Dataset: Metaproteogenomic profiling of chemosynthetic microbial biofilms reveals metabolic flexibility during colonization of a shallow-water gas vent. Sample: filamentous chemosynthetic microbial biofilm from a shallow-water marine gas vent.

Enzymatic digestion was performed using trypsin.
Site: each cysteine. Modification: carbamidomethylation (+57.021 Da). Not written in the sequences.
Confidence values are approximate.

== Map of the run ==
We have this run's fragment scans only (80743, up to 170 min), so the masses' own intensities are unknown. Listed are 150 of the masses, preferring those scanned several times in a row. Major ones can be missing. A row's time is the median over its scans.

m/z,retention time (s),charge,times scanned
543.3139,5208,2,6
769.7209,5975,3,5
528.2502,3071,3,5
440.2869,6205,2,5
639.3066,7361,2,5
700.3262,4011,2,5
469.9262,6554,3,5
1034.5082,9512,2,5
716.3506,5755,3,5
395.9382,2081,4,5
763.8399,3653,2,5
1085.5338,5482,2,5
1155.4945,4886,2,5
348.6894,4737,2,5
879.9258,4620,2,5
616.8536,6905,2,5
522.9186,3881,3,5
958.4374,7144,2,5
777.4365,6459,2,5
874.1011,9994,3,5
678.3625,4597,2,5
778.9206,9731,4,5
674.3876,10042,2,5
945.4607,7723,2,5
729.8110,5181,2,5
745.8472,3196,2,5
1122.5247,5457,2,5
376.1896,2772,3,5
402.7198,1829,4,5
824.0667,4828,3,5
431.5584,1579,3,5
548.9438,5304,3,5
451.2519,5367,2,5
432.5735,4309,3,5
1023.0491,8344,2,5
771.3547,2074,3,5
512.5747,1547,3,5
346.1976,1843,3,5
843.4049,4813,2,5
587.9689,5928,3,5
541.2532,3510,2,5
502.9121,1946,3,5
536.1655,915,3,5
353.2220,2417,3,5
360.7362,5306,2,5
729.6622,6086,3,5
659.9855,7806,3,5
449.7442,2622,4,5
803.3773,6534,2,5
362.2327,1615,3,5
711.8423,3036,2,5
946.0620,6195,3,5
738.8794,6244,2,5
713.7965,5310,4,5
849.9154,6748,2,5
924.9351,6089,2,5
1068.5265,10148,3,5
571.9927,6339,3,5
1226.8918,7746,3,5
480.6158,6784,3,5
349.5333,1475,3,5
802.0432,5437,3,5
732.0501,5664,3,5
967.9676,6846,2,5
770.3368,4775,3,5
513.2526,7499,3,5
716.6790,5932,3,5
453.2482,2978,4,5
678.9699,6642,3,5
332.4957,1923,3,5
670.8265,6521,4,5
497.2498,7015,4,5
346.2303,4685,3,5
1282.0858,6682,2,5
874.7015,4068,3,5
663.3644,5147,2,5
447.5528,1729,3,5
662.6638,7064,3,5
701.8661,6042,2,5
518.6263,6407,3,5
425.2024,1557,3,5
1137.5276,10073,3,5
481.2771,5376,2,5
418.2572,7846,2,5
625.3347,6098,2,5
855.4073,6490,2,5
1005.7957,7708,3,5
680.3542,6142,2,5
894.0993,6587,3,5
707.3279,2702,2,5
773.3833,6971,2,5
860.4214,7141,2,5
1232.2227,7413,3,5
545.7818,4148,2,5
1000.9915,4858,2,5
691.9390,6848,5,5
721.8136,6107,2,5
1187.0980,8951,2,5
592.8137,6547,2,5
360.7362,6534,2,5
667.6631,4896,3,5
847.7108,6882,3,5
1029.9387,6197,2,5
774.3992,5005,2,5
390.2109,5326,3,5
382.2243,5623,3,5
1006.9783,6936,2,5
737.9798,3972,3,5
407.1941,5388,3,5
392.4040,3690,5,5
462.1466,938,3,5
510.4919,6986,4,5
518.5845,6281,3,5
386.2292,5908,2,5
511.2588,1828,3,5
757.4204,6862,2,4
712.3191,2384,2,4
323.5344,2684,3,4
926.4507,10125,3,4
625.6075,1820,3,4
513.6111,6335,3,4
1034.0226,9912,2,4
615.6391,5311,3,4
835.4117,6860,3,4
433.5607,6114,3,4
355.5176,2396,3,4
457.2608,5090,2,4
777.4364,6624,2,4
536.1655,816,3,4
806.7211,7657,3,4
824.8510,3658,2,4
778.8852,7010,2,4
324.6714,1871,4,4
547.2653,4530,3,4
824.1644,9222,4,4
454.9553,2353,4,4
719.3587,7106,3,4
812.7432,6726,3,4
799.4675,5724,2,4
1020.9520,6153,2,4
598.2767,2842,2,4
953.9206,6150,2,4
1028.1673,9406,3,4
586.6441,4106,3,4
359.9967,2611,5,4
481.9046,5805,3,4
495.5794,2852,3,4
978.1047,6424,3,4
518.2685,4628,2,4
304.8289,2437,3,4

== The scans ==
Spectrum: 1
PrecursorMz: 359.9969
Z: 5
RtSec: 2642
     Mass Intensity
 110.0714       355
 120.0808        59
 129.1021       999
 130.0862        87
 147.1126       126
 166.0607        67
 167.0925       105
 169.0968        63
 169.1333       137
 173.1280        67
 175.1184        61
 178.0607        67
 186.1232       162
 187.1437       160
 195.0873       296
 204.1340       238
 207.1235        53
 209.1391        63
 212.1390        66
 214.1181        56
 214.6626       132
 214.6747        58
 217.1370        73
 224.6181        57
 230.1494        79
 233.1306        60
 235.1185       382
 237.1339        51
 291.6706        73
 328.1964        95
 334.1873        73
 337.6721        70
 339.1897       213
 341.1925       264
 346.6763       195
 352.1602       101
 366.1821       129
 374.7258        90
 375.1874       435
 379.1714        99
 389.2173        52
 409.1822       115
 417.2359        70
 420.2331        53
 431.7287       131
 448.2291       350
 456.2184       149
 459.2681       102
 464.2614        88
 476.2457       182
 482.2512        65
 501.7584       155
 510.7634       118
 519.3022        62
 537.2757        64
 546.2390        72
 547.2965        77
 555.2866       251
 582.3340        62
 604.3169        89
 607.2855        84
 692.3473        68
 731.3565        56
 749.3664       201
Assignment: TKPHVNVGTIGHVDHGK
ID confidence: firm
Other contenders: nothing close
Fragment assignments: {"110.0714": "imm(H)", "129.1021": "y1-H2O", "130.0862": "y1-NH3", "147.1126": "y1", "167.0925": "int. GH-CO", "186.1232": "y2-H2O", "195.0873": "int. GH", "204.1340": "y2", "207.1235": "int. PH-CO", "209.1391": "int. HV-CO", "212.1390": "b2-H2O", "214.1181": "int. VN", "230.1494": "b2", "235.1185": "int. PH", "237.1339": "int. HV", "334.1873": "int. PHV", "337.6721": "y6-H2O++", "339.1897": "b6++", "341.1925": "y3", "346.6763": "y6++", "352.1602": "int. HVD", "366.1821": "y7-H2O++", "375.1874": "y7++", "409.1822": "int. GHVD", "417.2359": "b8++", "431.7287": "y8++", "448.2291": "int. PHVN", "456.2184": "y4", "464.2614": "b4", "482.2512": "y9++", "501.7584": "y10-H2O++", "510.7634": "y10++", "537.2757": "y5-H2O", "547.2965": "int. PHVNV", "555.2866": "y5", "604.3169": "int. PHVNVG", "692.3473": "y6", "731.3565": "y7-H2O", "749.3664": "y7"}

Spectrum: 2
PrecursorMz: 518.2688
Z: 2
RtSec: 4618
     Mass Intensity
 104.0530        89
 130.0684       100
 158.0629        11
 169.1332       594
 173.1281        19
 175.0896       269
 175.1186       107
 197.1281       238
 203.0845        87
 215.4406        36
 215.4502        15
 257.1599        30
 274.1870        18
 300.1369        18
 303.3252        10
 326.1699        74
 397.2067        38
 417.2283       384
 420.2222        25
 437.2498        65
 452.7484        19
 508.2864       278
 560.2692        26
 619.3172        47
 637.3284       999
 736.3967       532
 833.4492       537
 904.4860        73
Assignment: MAPVEAYVR
ID confidence: firm
Other contenders: nothing close
Fragment assignments: {"104.0530": "imm(M)", "169.1332": "int. PV-CO", "175.0896": "a2", "175.1186": "y1", "197.1281": "int. PV", "203.0845": "b2", "257.1599": "y2-NH3", "274.1870": "y2", "300.1369": "b3", "326.1699": "int. PVE", "397.2067": "int. APVE", "417.2283": "y7++", "420.2222": "y3-NH3", "437.2498": "y3", "452.7484": "y8++", "508.2864": "y4", "560.2692": "int. PVEAY", "619.3172": "y5-H2O", "637.3284": "y5", "736.3967": "y6", "833.4492": "y7", "904.4860": "y8"}

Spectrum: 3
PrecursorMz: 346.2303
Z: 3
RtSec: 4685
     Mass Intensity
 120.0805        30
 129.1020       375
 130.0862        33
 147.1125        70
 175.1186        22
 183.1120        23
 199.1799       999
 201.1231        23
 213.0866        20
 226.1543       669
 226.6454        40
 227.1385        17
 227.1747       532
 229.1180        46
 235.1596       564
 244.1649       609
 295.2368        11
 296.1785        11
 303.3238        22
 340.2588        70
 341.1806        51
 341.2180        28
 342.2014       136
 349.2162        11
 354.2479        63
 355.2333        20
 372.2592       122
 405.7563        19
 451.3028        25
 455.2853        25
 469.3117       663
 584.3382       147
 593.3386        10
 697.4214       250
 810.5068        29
Assignment: IIILDPKPK
ID confidence: firm
Other contenders: nothing close
Fragment assignments: {"129.1020": "y1-H2O", "130.0862": "y1-NH3", "147.1125": "y1", "199.1799": "a2", "201.1231": "int. LD-CO", "213.0866": "int. DP", "226.1543": "y2-H2O", "226.6454": "y4-NH3++", "227.1385": "y2-NH3", "227.1747": "b2", "229.1180": "int. LD", "235.1596": "y4++", "244.1649": "y2", "340.2588": "b3", "341.1806": "int. DPK", "342.2014": "int. ILD", "349.2162": "y6++", "354.2479": "y3-H2O", "355.2333": "y3-NH3", "372.2592": "y3", "405.7563": "y7++", "451.3028": "y4-H2O", "455.2853": "int. IILD", "469.3117": "y4", "584.3382": "y5", "697.4214": "y6", "810.5068": "y7"}

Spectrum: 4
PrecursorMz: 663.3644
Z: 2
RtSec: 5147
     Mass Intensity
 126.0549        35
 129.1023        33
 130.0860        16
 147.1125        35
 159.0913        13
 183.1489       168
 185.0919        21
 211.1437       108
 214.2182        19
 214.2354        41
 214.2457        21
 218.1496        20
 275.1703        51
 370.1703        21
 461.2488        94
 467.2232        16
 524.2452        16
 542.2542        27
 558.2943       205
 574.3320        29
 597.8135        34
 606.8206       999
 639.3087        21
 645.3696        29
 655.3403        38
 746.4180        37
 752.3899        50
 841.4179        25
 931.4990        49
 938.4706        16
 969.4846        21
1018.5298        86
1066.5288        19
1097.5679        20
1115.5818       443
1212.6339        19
Assignment: IPPSGQTAIWGAK
ID confidence: firm
Other contenders: nothing close
Fragment assignments: {"129.1023": "y1-H2O", "130.0860": "y1-NH3", "147.1125": "y1", "159.0913": "imm(W)", "183.1489": "a2", "185.0919": "int. PS", "211.1437": "b2", "218.1496": "y2", "275.1703": "y3", "370.1703": "int. PSGQ", "461.2488": "y4", "467.2232": "int. PPSGQ", "542.2542": "int. PSGQTA", "558.2943": "y11++", "574.3320": "y5", "597.8135": "y12-H2O++", "606.8206": "y12++", "645.3696": "y6", "746.4180": "y7", "752.3899": "b8", "931.4990": "y9", "1018.5298": "y10", "1097.5679": "y11-H2O", "1115.5818": "y11", "1212.6339": "y12"}

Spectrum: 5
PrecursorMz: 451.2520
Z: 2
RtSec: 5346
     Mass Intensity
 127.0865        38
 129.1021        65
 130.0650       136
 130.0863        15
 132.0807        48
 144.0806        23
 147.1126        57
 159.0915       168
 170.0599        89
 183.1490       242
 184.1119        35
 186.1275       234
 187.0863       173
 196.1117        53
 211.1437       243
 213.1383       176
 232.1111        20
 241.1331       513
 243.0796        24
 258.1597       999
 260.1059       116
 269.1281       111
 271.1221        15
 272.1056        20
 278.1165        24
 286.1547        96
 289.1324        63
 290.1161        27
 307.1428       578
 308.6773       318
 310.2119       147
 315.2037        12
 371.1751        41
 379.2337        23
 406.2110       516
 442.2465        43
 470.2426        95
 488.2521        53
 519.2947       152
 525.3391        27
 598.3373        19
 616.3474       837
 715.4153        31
Assignment: WVPIVCK
ID confidence: firm
Other contenders: nothing close
Fragment assignments: {"129.1021": "y1-H2O", "130.0863": "y1-NH3", "147.1126": "y1", "159.0915": "imm(W)", "183.1490": "int. PI-CO", "211.1437": "int. PI", "232.1111": "int. VC-CO", "258.1597": "a2", "260.1059": "int. VC", "286.1547": "b2", "289.1324": "y2-H2O", "290.1161": "y2-NH3", "307.1428": "y2", "308.6773": "y5++", "310.2119": "int. VPI", "406.2110": "y3", "442.2465": "precursor-H2O++", "470.2426": "int. PIVC", "519.2947": "y4", "616.3474": "y5", "715.4153": "y6"}

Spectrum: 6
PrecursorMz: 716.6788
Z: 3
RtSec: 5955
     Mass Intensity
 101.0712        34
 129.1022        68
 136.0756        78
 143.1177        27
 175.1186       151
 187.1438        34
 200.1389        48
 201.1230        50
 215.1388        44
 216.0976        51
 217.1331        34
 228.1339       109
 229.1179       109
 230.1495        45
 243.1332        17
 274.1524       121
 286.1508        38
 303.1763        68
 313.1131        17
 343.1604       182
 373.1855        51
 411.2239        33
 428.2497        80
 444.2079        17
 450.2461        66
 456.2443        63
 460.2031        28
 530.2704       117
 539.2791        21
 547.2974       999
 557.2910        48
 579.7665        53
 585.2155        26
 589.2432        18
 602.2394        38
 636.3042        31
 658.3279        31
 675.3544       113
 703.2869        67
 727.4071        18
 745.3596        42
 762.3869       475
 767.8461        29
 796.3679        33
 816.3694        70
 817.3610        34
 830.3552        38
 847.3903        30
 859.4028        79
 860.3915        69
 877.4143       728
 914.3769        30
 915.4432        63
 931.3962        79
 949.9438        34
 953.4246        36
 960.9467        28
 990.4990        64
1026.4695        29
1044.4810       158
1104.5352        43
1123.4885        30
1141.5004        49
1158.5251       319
Assignment: GGLDLTKDDENIN(+0.98)SQPFQR
ID confidence: firm
Other contenders: nothing close
Fragment assignments: {"101.0712": "imm(Q)", "175.1186": "y1", "187.1438": "int. LT-CO", "200.1389": "a3", "201.1230": "int. LD-CO", "215.1388": "int. LT", "216.0976": "int. SQ", "228.1339": "b3", "229.1179": "int. LD", "230.1495": "int. TK", "274.1524": "y4++", "286.1508": "y2-NH3", "303.1763": "y2", "343.1604": "b4", "373.1855": "y6-NH3++", "428.2497": "a5", "444.2079": "int. IN(+0.98)SQ", "450.2461": "y3", "456.2443": "b5", "460.2031": "int. TKDD", "530.2704": "y4-NH3", "539.2791": "b6-H2O", "547.2974": "y4", "557.2910": "b6", "579.7665": "b11++", "636.3042": "b12++", "658.3279": "y5-NH3", "675.3544": "y5", "745.3596": "y6-NH3", "762.3869": "y6", "796.3679": "y13++", "859.4028": "y7-H2O", "860.3915": "y7-NH3", "877.4143": "y7", "915.4432": "b9", "960.9467": "y16++", "990.4990": "y8", "1026.4695": "b10-H2O", "1044.4810": "b10", "1104.5352": "y9", "1141.5004": "b11-NH3", "1158.5251": "b11"}

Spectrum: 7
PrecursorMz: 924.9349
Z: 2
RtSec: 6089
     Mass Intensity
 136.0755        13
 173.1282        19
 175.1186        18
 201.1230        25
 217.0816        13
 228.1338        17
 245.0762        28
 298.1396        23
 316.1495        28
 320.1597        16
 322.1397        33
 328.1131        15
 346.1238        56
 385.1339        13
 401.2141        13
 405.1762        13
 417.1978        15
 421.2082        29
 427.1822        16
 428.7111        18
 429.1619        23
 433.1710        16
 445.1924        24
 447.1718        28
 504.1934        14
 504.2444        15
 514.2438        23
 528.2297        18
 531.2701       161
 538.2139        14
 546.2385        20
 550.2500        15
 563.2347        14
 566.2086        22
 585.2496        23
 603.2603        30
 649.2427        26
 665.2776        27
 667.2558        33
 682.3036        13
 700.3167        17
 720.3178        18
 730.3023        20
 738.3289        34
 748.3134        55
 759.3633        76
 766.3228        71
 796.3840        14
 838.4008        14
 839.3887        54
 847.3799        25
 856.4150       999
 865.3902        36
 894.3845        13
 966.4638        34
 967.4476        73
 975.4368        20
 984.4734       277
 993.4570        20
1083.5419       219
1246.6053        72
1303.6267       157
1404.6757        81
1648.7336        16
Assignment: VTDETGYVQPPMPQMR
ID confidence: firm
Other contenders: nothing close
Fragment assignments: {"136.0755": "imm(Y)", "173.1282": "a2", "175.1186": "y1", "201.1230": "b2", "217.0816": "int. TD", "228.1338": "int. VQ", "245.0762": "int. DE", "298.1396": "b3-H2O", "316.1495": "b3", "320.1597": "int. GYV", "322.1397": "int. TGY", "328.1131": "int. TDE-H2O", "346.1238": "int. TDE", "417.1978": "a4", "421.2082": "int. TGYV", "427.1822": "b4-H2O", "445.1924": "b4", "447.1718": "int. TDET", "514.2438": "y4-NH3", "528.2297": "b5-H2O", "531.2701": "y4", "546.2385": "b5", "585.2496": "b6-H2O", "603.2603": "b6", "682.3036": "int. PPMPQM", "738.3289": "a7", "748.3134": "b7-H2O", "759.3633": "y6", "766.3228": "b7", "839.3887": "y7-NH3", "847.3799": "b8-H2O", "856.4150": "y7", "865.3902": "b8", "967.4476": "y8-NH3", "975.4368": "b9-H2O", "984.4734": "y8", "993.4570": "b9", "1083.5419": "y9", "1246.6053": "y10", "1303.6267": "y11", "1404.6757": "y12", "1648.7336": "y14"}

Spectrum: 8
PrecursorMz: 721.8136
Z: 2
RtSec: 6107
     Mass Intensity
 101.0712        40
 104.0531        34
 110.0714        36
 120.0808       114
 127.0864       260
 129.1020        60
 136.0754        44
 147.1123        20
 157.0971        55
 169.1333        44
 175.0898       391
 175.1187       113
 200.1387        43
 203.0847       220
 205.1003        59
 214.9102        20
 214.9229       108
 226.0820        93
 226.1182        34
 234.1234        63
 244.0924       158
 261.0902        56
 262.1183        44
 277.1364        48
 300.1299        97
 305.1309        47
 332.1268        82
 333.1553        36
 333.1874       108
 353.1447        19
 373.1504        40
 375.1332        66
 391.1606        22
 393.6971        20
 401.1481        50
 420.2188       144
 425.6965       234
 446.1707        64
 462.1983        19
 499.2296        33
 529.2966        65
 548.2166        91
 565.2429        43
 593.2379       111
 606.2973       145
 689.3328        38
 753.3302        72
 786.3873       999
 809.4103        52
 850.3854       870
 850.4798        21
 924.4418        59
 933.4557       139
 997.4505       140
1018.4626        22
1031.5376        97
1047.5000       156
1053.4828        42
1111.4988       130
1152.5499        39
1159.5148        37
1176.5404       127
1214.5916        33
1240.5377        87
Assignment: AMENFPM(+15.99)WSGTR
ID confidence: firm
Other contenders: nothing close
Fragment assignments: {"104.0531": "imm(M)", "120.0808": "imm(F)", "175.0898": "a2", "175.1187": "y1", "203.0847": "b2", "226.0820": "int. EN-H2O", "234.1234": "int. NF-CO", "244.0924": "int. EN", "261.0902": "int. ME", "262.1183": "int. NF", "332.1268": "b3", "333.1874": "y3", "373.1504": "int. ENF-H2O", "375.1332": "int. MEN", "391.1606": "int. ENF", "393.6971": "y7-CH4SO++", "420.2188": "y4", "425.6965": "y7++", "446.1707": "b4", "499.2296": "y8++", "565.2429": "a5", "593.2379": "b5", "606.2973": "y5", "689.3328": "y6-CH4SO", "753.3302": "y6", "786.3873": "y7-CH4SO", "850.3854": "y7", "933.4557": "y8-CH4SO", "997.4505": "y8", "1047.5000": "y9-CH4SO", "1111.4988": "y9", "1176.5404": "y10-CH4SO", "1240.5377": "y10"}

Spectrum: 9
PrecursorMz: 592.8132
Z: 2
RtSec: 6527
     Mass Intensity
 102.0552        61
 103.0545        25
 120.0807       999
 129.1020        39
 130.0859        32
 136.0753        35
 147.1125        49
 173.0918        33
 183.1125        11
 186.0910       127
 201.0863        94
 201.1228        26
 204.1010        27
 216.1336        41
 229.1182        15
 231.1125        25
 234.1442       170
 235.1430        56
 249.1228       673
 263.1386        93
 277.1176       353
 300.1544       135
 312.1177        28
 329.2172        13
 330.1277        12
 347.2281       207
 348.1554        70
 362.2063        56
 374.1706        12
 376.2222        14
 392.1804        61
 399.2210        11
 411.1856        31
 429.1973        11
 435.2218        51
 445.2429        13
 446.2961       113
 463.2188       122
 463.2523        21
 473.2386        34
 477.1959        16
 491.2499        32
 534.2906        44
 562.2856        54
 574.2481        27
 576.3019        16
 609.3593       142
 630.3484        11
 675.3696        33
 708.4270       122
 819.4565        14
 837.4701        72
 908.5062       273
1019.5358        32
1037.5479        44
Assignment: FEAEVYVLSK
ID confidence: firm
Other contenders: nothing close
Fragment assignments: {"102.0552": "imm(E)", "120.0807": "imm(F)", "129.1020": "y1-H2O", "130.0859": "y1-NH3", "136.0753": "imm(Y)", "147.1125": "y1", "173.0918": "int. EA-CO", "183.1125": "int. LS-H2O", "201.0863": "int. EA", "201.1228": "int. LS", "216.1336": "y2-H2O", "229.1182": "int. EV", "234.1442": "y2", "235.1430": "int. VY-CO", "249.1228": "a2", "263.1386": "int. VY", "277.1176": "b2", "300.1544": "int. AEV", "312.1177": "int. EAE-H2O", "329.2172": "y3-H2O", "330.1277": "int. EAE", "347.2281": "y3", "348.1554": "b3", "362.2063": "int. VYV", "374.1706": "int. EVY-H2O", "376.2222": "int. YVL", "392.1804": "int. EVY", "429.1973": "int. EAEV", "446.2961": "y4", "463.2188": "int. AEVY", "463.2523": "int. YVLS", "477.1959": "b4", "491.2499": "int. EVYV", "609.3593": "y5", "708.4270": "y6", "819.4565": "y7-H2O", "837.4701": "y7", "908.5062": "y8", "1019.5358": "y9-H2O", "1037.5479": "y9"}

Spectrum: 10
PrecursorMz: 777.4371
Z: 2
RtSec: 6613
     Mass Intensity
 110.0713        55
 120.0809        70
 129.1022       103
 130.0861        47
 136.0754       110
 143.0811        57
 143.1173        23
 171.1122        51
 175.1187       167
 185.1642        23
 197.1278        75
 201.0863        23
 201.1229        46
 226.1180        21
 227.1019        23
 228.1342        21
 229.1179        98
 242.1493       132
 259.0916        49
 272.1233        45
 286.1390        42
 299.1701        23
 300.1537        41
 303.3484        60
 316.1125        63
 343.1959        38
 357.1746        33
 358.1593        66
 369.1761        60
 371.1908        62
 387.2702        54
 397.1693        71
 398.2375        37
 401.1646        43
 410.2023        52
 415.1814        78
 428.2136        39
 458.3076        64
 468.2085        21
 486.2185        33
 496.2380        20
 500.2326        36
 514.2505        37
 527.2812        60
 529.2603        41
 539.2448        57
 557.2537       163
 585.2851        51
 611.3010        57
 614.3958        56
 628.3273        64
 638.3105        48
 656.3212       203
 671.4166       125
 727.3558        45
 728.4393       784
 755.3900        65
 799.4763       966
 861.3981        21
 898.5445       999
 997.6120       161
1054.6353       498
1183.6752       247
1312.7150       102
Assignment: AAVEEGVVAGGGVALVR
ID confidence: firm
Other contenders: nothing close
Fragment assignments: {"143.0811": "b2", "143.1173": "int. AV-CO", "171.1122": "int. AV", "175.1187": "y1", "201.1229": "int. VE-CO", "228.1342": "int. VAG", "229.1179": "int. VE", "242.1493": "b3", "259.0916": "int. EE", "286.1390": "int. EGV", "300.1537": "int. AVE", "316.1125": "int. EEG", "343.1959": "a4", "358.1593": "int. VEE", "371.1908": "b4", "387.2702": "y3", "415.1814": "int. VEEG", "458.3076": "y4", "500.2326": "b5", "529.2603": "a6", "539.2448": "b6-H2O", "557.2537": "b6", "614.3958": "y6", "628.3273": "a7", "638.3105": "b7-H2O", "656.3212": "b7", "671.4166": "y7", "728.4393": "y8", "755.3900": "b8", "799.4763": "y9", "898.5445": "y10", "997.6120": "y11", "1054.6353": "y12", "1183.6752": "y13", "1312.7150": "y14"}

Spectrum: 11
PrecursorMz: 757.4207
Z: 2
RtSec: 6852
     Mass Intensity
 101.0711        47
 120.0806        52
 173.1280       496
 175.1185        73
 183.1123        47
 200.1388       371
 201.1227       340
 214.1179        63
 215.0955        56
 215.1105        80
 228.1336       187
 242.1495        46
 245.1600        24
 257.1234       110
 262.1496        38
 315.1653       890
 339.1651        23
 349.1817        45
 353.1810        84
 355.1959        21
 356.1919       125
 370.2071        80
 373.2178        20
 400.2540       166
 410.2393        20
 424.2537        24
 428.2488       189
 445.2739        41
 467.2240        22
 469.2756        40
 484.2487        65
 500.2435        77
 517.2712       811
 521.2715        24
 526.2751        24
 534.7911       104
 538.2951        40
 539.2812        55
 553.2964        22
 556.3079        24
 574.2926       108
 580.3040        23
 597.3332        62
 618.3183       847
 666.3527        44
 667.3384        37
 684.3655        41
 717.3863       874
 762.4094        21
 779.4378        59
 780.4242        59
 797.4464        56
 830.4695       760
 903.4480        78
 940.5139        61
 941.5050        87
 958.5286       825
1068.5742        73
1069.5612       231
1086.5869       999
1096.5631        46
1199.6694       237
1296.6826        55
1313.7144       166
Assignment: TVNIQQLVTPASSR
ID confidence: firm
Other contenders: nothing close
Fragment assignments: {"101.0711": "imm(Q)", "173.1280": "a2", "175.1185": "y1", "183.1123": "b2-H2O", "200.1388": "int. NI-CO", "201.1227": "b2", "214.1179": "int. VN", "228.1336": "int. NI", "242.1495": "int. IQ", "257.1234": "int. QQ", "262.1496": "y2", "315.1653": "b3", "349.1817": "y3", "356.1919": "int. NIQ", "370.2071": "int. IQQ", "400.2540": "a4", "410.2393": "b4-H2O", "428.2488": "b4", "469.2756": "int. QQLV", "484.2487": "int. NIQQ", "500.2435": "y5-NH3", "517.2712": "y5", "534.7911": "y10-H2O++", "538.2951": "b5-H2O", "539.2812": "b5-NH3", "556.3079": "b5", "618.3183": "y6", "666.3527": "b6-H2O", "667.3384": "b6-NH3", "684.3655": "b6", "717.3863": "y7", "779.4378": "b7-H2O", "780.4242": "b7-NH3", "797.4464": "b7", "830.4695": "y8", "940.5139": "y9-H2O", "941.5050": "y9-NH3", "958.5286": "y9", "1068.5742": "y10-H2O", "1069.5612": "y10-NH3", "1086.5869": "y10", "1199.6694": "y11", "1296.6826": "y12-NH3", "1313.7144": "y12"}

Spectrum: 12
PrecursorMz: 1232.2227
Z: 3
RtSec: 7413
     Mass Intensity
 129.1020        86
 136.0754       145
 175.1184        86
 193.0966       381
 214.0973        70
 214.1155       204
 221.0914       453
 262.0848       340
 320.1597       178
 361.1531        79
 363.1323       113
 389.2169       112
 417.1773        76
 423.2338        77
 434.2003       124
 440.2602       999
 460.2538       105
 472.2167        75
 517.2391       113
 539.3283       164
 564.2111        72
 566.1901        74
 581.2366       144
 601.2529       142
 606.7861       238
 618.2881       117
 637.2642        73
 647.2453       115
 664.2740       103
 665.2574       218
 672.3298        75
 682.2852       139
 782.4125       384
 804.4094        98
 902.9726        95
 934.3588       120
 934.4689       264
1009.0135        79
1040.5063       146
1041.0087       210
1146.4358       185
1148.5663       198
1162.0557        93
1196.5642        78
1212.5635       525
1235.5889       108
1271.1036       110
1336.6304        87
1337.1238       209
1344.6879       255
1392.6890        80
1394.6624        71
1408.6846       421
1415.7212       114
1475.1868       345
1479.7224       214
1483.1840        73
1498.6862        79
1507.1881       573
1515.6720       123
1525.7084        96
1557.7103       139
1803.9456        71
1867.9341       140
Assignment: GYVEMTPEDMAFS(+27.99)EPDPYKAPVPAM(+15.99)DNEVPPAR
ID confidence: speculative
Other contenders: nothing close
Fragment assignments: {"136.0754": "imm(Y)", "175.1184": "y1", "193.0966": "a2", "221.0914": "b2", "320.1597": "b3", "389.2169": "int. PYK", "423.2338": "y4-NH3", "440.2602": "y4", "460.2538": "int. PYKA", "539.3283": "y5", "606.7861": "y11++", "672.3298": "int. PDPYKA", "782.4125": "y7", "804.4094": "y15++", "934.4689": "y17++", "1040.5063": "y19++", "1041.0087": "y19++ M+1", "1148.5663": "y11-CH4SO", "1212.5635": "y11", "1337.1238": "y24++", "1344.6879": "y13-CH4SO", "1408.6846": "y13", "1415.7212": "y14-CH4SO", "1479.7224": "y14", "1867.9341": "y17"}

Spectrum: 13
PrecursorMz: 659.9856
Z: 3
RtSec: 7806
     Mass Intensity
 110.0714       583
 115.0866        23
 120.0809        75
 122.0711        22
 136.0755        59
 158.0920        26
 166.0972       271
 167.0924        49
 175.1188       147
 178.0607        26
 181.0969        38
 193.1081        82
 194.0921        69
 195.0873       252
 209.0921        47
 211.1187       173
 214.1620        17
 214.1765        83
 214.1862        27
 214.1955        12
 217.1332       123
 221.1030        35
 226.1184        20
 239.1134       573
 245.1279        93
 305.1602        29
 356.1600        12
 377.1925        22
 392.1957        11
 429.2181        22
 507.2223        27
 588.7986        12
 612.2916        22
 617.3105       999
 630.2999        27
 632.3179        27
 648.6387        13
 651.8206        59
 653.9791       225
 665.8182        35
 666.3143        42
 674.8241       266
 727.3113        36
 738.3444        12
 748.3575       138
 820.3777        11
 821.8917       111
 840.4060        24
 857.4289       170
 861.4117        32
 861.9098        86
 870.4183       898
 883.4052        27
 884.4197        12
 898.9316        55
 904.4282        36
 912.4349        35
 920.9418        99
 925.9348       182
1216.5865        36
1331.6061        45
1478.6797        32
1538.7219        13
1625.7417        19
Assignment: HTPFFN(+0.98)GYRPQFYFR
ID confidence: firm
Other contenders: nothing close
Fragment assignments: {"110.0714": "imm(H)", "120.0809": "imm(F)", "136.0755": "imm(Y)", "158.0920": "y1-NH3", "175.1188": "y1", "211.1187": "a2", "217.1332": "int. PF-CO", "221.1030": "b2-H2O", "226.1184": "int. PQ", "239.1134": "b2", "245.1279": "int. PF", "305.1602": "y2-NH3", "377.1925": "int. GYR", "392.1957": "int. PFF", "429.2181": "y6++", "507.2223": "int. PFFN(+0.98)", "588.7986": "y8++", "612.2916": "b5-H2O", "617.3105": "y9++", "630.2999": "b5", "632.3179": "y4", "653.9791": "precursor-H2O+++", "666.3143": "y10-NH3++", "674.8241": "y10++", "727.3113": "b6-H2O", "738.3444": "b12-H2O++", "748.3575": "y11++", "821.8917": "y12++", "840.4060": "y6-NH3", "857.4289": "y6", "861.9098": "y13-NH3++", "870.4183": "y13++", "912.4349": "y14-NH3++", "920.9418": "y14++", "1216.5865": "y9-NH3", "1331.6061": "y10-NH3", "1478.6797": "y11-NH3", "1625.7417": "y12-NH3"}

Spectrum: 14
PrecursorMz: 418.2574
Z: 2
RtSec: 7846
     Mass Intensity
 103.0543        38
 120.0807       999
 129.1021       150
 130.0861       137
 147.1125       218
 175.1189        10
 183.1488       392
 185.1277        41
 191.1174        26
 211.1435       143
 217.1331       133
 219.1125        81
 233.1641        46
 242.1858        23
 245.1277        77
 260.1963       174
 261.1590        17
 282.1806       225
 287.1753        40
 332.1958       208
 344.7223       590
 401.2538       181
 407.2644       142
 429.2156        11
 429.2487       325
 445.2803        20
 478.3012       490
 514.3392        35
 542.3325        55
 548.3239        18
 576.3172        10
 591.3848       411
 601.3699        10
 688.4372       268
Assignment: FPIAFIK
ID confidence: fair
Other contenders: FPLAFLK [speculative]
Fragment assignments for the leading candidate: {"120.0807": "imm(F)", "129.1021": "y1-H2O", "130.0861": "y1-NH3", "147.1125": "y1", "183.1488": "int. PI-CO", "185.1277": "int. IA", "191.1174": "int. AF-CO", "211.1435": "int. PI", "217.1331": "a2", "219.1125": "int. AF", "233.1641": "int. FI-CO", "242.1858": "y2-H2O", "245.1277": "b2", "260.1963": "y2", "261.1590": "int. FI", "282.1806": "int. PIA", "332.1958": "int. IAF", "344.7223": "y6++", "401.2538": "a4", "407.2644": "y3", "429.2487": "b4", "445.2803": "int. IAFI", "478.3012": "y4", "542.3325": "int. PIAFI", "548.3239": "a5", "576.3172": "b5", "591.3848": "y5", "688.4372": "y6"}

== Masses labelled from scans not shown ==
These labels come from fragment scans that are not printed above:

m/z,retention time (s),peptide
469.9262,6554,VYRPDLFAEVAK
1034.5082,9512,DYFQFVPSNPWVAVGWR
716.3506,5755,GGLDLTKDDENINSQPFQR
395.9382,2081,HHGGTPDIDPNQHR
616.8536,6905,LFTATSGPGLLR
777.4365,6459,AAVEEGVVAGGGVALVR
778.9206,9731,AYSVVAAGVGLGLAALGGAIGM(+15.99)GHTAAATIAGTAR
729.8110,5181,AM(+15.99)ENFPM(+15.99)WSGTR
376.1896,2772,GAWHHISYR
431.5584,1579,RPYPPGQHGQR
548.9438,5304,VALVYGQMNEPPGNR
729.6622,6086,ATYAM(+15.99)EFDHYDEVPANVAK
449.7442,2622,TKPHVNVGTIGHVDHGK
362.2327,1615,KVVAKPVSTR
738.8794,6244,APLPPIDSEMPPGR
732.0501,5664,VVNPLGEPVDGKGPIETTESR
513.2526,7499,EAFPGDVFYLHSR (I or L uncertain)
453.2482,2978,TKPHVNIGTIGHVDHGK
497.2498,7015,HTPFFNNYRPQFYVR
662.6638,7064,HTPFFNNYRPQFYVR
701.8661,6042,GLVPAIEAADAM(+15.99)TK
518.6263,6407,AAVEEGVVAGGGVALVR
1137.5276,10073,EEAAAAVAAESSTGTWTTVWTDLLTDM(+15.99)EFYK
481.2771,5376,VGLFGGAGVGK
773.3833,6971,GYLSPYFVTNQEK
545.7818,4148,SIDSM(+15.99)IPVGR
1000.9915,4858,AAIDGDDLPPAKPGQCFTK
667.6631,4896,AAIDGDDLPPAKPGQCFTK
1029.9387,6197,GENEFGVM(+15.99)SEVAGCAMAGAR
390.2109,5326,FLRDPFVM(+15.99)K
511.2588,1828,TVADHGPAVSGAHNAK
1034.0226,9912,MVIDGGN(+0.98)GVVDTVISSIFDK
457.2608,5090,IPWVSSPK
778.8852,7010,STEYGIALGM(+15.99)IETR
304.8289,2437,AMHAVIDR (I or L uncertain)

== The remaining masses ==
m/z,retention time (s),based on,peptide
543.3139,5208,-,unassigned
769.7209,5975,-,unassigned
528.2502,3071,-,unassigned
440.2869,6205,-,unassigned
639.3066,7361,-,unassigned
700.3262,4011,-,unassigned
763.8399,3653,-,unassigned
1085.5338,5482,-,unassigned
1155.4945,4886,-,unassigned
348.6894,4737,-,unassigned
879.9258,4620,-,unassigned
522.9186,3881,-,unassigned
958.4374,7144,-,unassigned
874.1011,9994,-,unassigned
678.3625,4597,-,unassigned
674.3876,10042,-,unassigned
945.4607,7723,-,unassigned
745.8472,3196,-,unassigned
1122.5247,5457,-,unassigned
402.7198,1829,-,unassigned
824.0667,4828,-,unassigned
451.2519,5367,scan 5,WVPIVCK
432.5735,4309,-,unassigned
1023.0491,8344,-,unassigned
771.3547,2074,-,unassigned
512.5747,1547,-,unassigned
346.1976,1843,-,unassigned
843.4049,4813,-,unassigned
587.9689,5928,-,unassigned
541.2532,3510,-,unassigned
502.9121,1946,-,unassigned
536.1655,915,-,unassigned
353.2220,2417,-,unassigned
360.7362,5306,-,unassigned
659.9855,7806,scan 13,HTPFFN(+0.98)GYRPQFYFR
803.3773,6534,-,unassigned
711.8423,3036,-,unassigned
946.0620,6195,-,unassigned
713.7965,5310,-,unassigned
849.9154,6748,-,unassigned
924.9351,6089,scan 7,VTDETGYVQPPMPQMR
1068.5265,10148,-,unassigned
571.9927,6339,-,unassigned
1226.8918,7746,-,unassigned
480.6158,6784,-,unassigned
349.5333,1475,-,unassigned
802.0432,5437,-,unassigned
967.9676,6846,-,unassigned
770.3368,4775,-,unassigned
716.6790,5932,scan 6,GGLDLTKDDENIN(+0.98)SQPFQR
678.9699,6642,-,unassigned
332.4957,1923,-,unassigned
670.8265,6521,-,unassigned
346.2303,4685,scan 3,IIILDPKPK
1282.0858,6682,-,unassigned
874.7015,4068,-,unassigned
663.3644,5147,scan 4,IPPSGQTAIWGAK
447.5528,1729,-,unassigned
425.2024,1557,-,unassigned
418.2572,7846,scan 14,FPIAFIK (I or L uncertain)
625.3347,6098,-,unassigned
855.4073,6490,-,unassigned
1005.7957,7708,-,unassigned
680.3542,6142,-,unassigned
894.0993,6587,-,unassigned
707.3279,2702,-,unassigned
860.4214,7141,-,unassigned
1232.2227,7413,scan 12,GYVEMTPEDMAFS(+27.99)EPDPYKAPVPAM(+15.99)DNEVPPAR (only a guess)
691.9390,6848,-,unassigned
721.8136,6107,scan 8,AMENFPM(+15.99)WSGTR
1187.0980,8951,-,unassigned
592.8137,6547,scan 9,FEAEVYVLSK
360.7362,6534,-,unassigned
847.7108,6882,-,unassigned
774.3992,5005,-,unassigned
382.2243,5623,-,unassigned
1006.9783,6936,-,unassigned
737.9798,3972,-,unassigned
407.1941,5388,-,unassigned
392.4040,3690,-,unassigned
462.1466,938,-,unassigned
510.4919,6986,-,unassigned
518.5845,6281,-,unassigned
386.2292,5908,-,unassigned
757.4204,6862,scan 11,TVNIQQLVTPASSR
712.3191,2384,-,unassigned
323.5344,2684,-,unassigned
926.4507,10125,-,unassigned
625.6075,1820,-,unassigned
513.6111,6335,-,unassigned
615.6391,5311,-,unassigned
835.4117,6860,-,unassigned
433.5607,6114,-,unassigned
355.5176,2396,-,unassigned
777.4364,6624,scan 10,AAVEEGVVAGGGVALVR
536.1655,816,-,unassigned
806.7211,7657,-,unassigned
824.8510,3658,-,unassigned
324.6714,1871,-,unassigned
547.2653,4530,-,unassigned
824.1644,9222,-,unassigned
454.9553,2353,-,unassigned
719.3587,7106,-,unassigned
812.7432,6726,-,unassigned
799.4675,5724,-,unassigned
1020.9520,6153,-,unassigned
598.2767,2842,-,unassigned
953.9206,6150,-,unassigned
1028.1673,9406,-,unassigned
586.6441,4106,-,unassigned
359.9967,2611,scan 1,TKPHVNVGTIGHVDHGK
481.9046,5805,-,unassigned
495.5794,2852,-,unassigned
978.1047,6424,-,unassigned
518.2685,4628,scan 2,MAPVEAYVR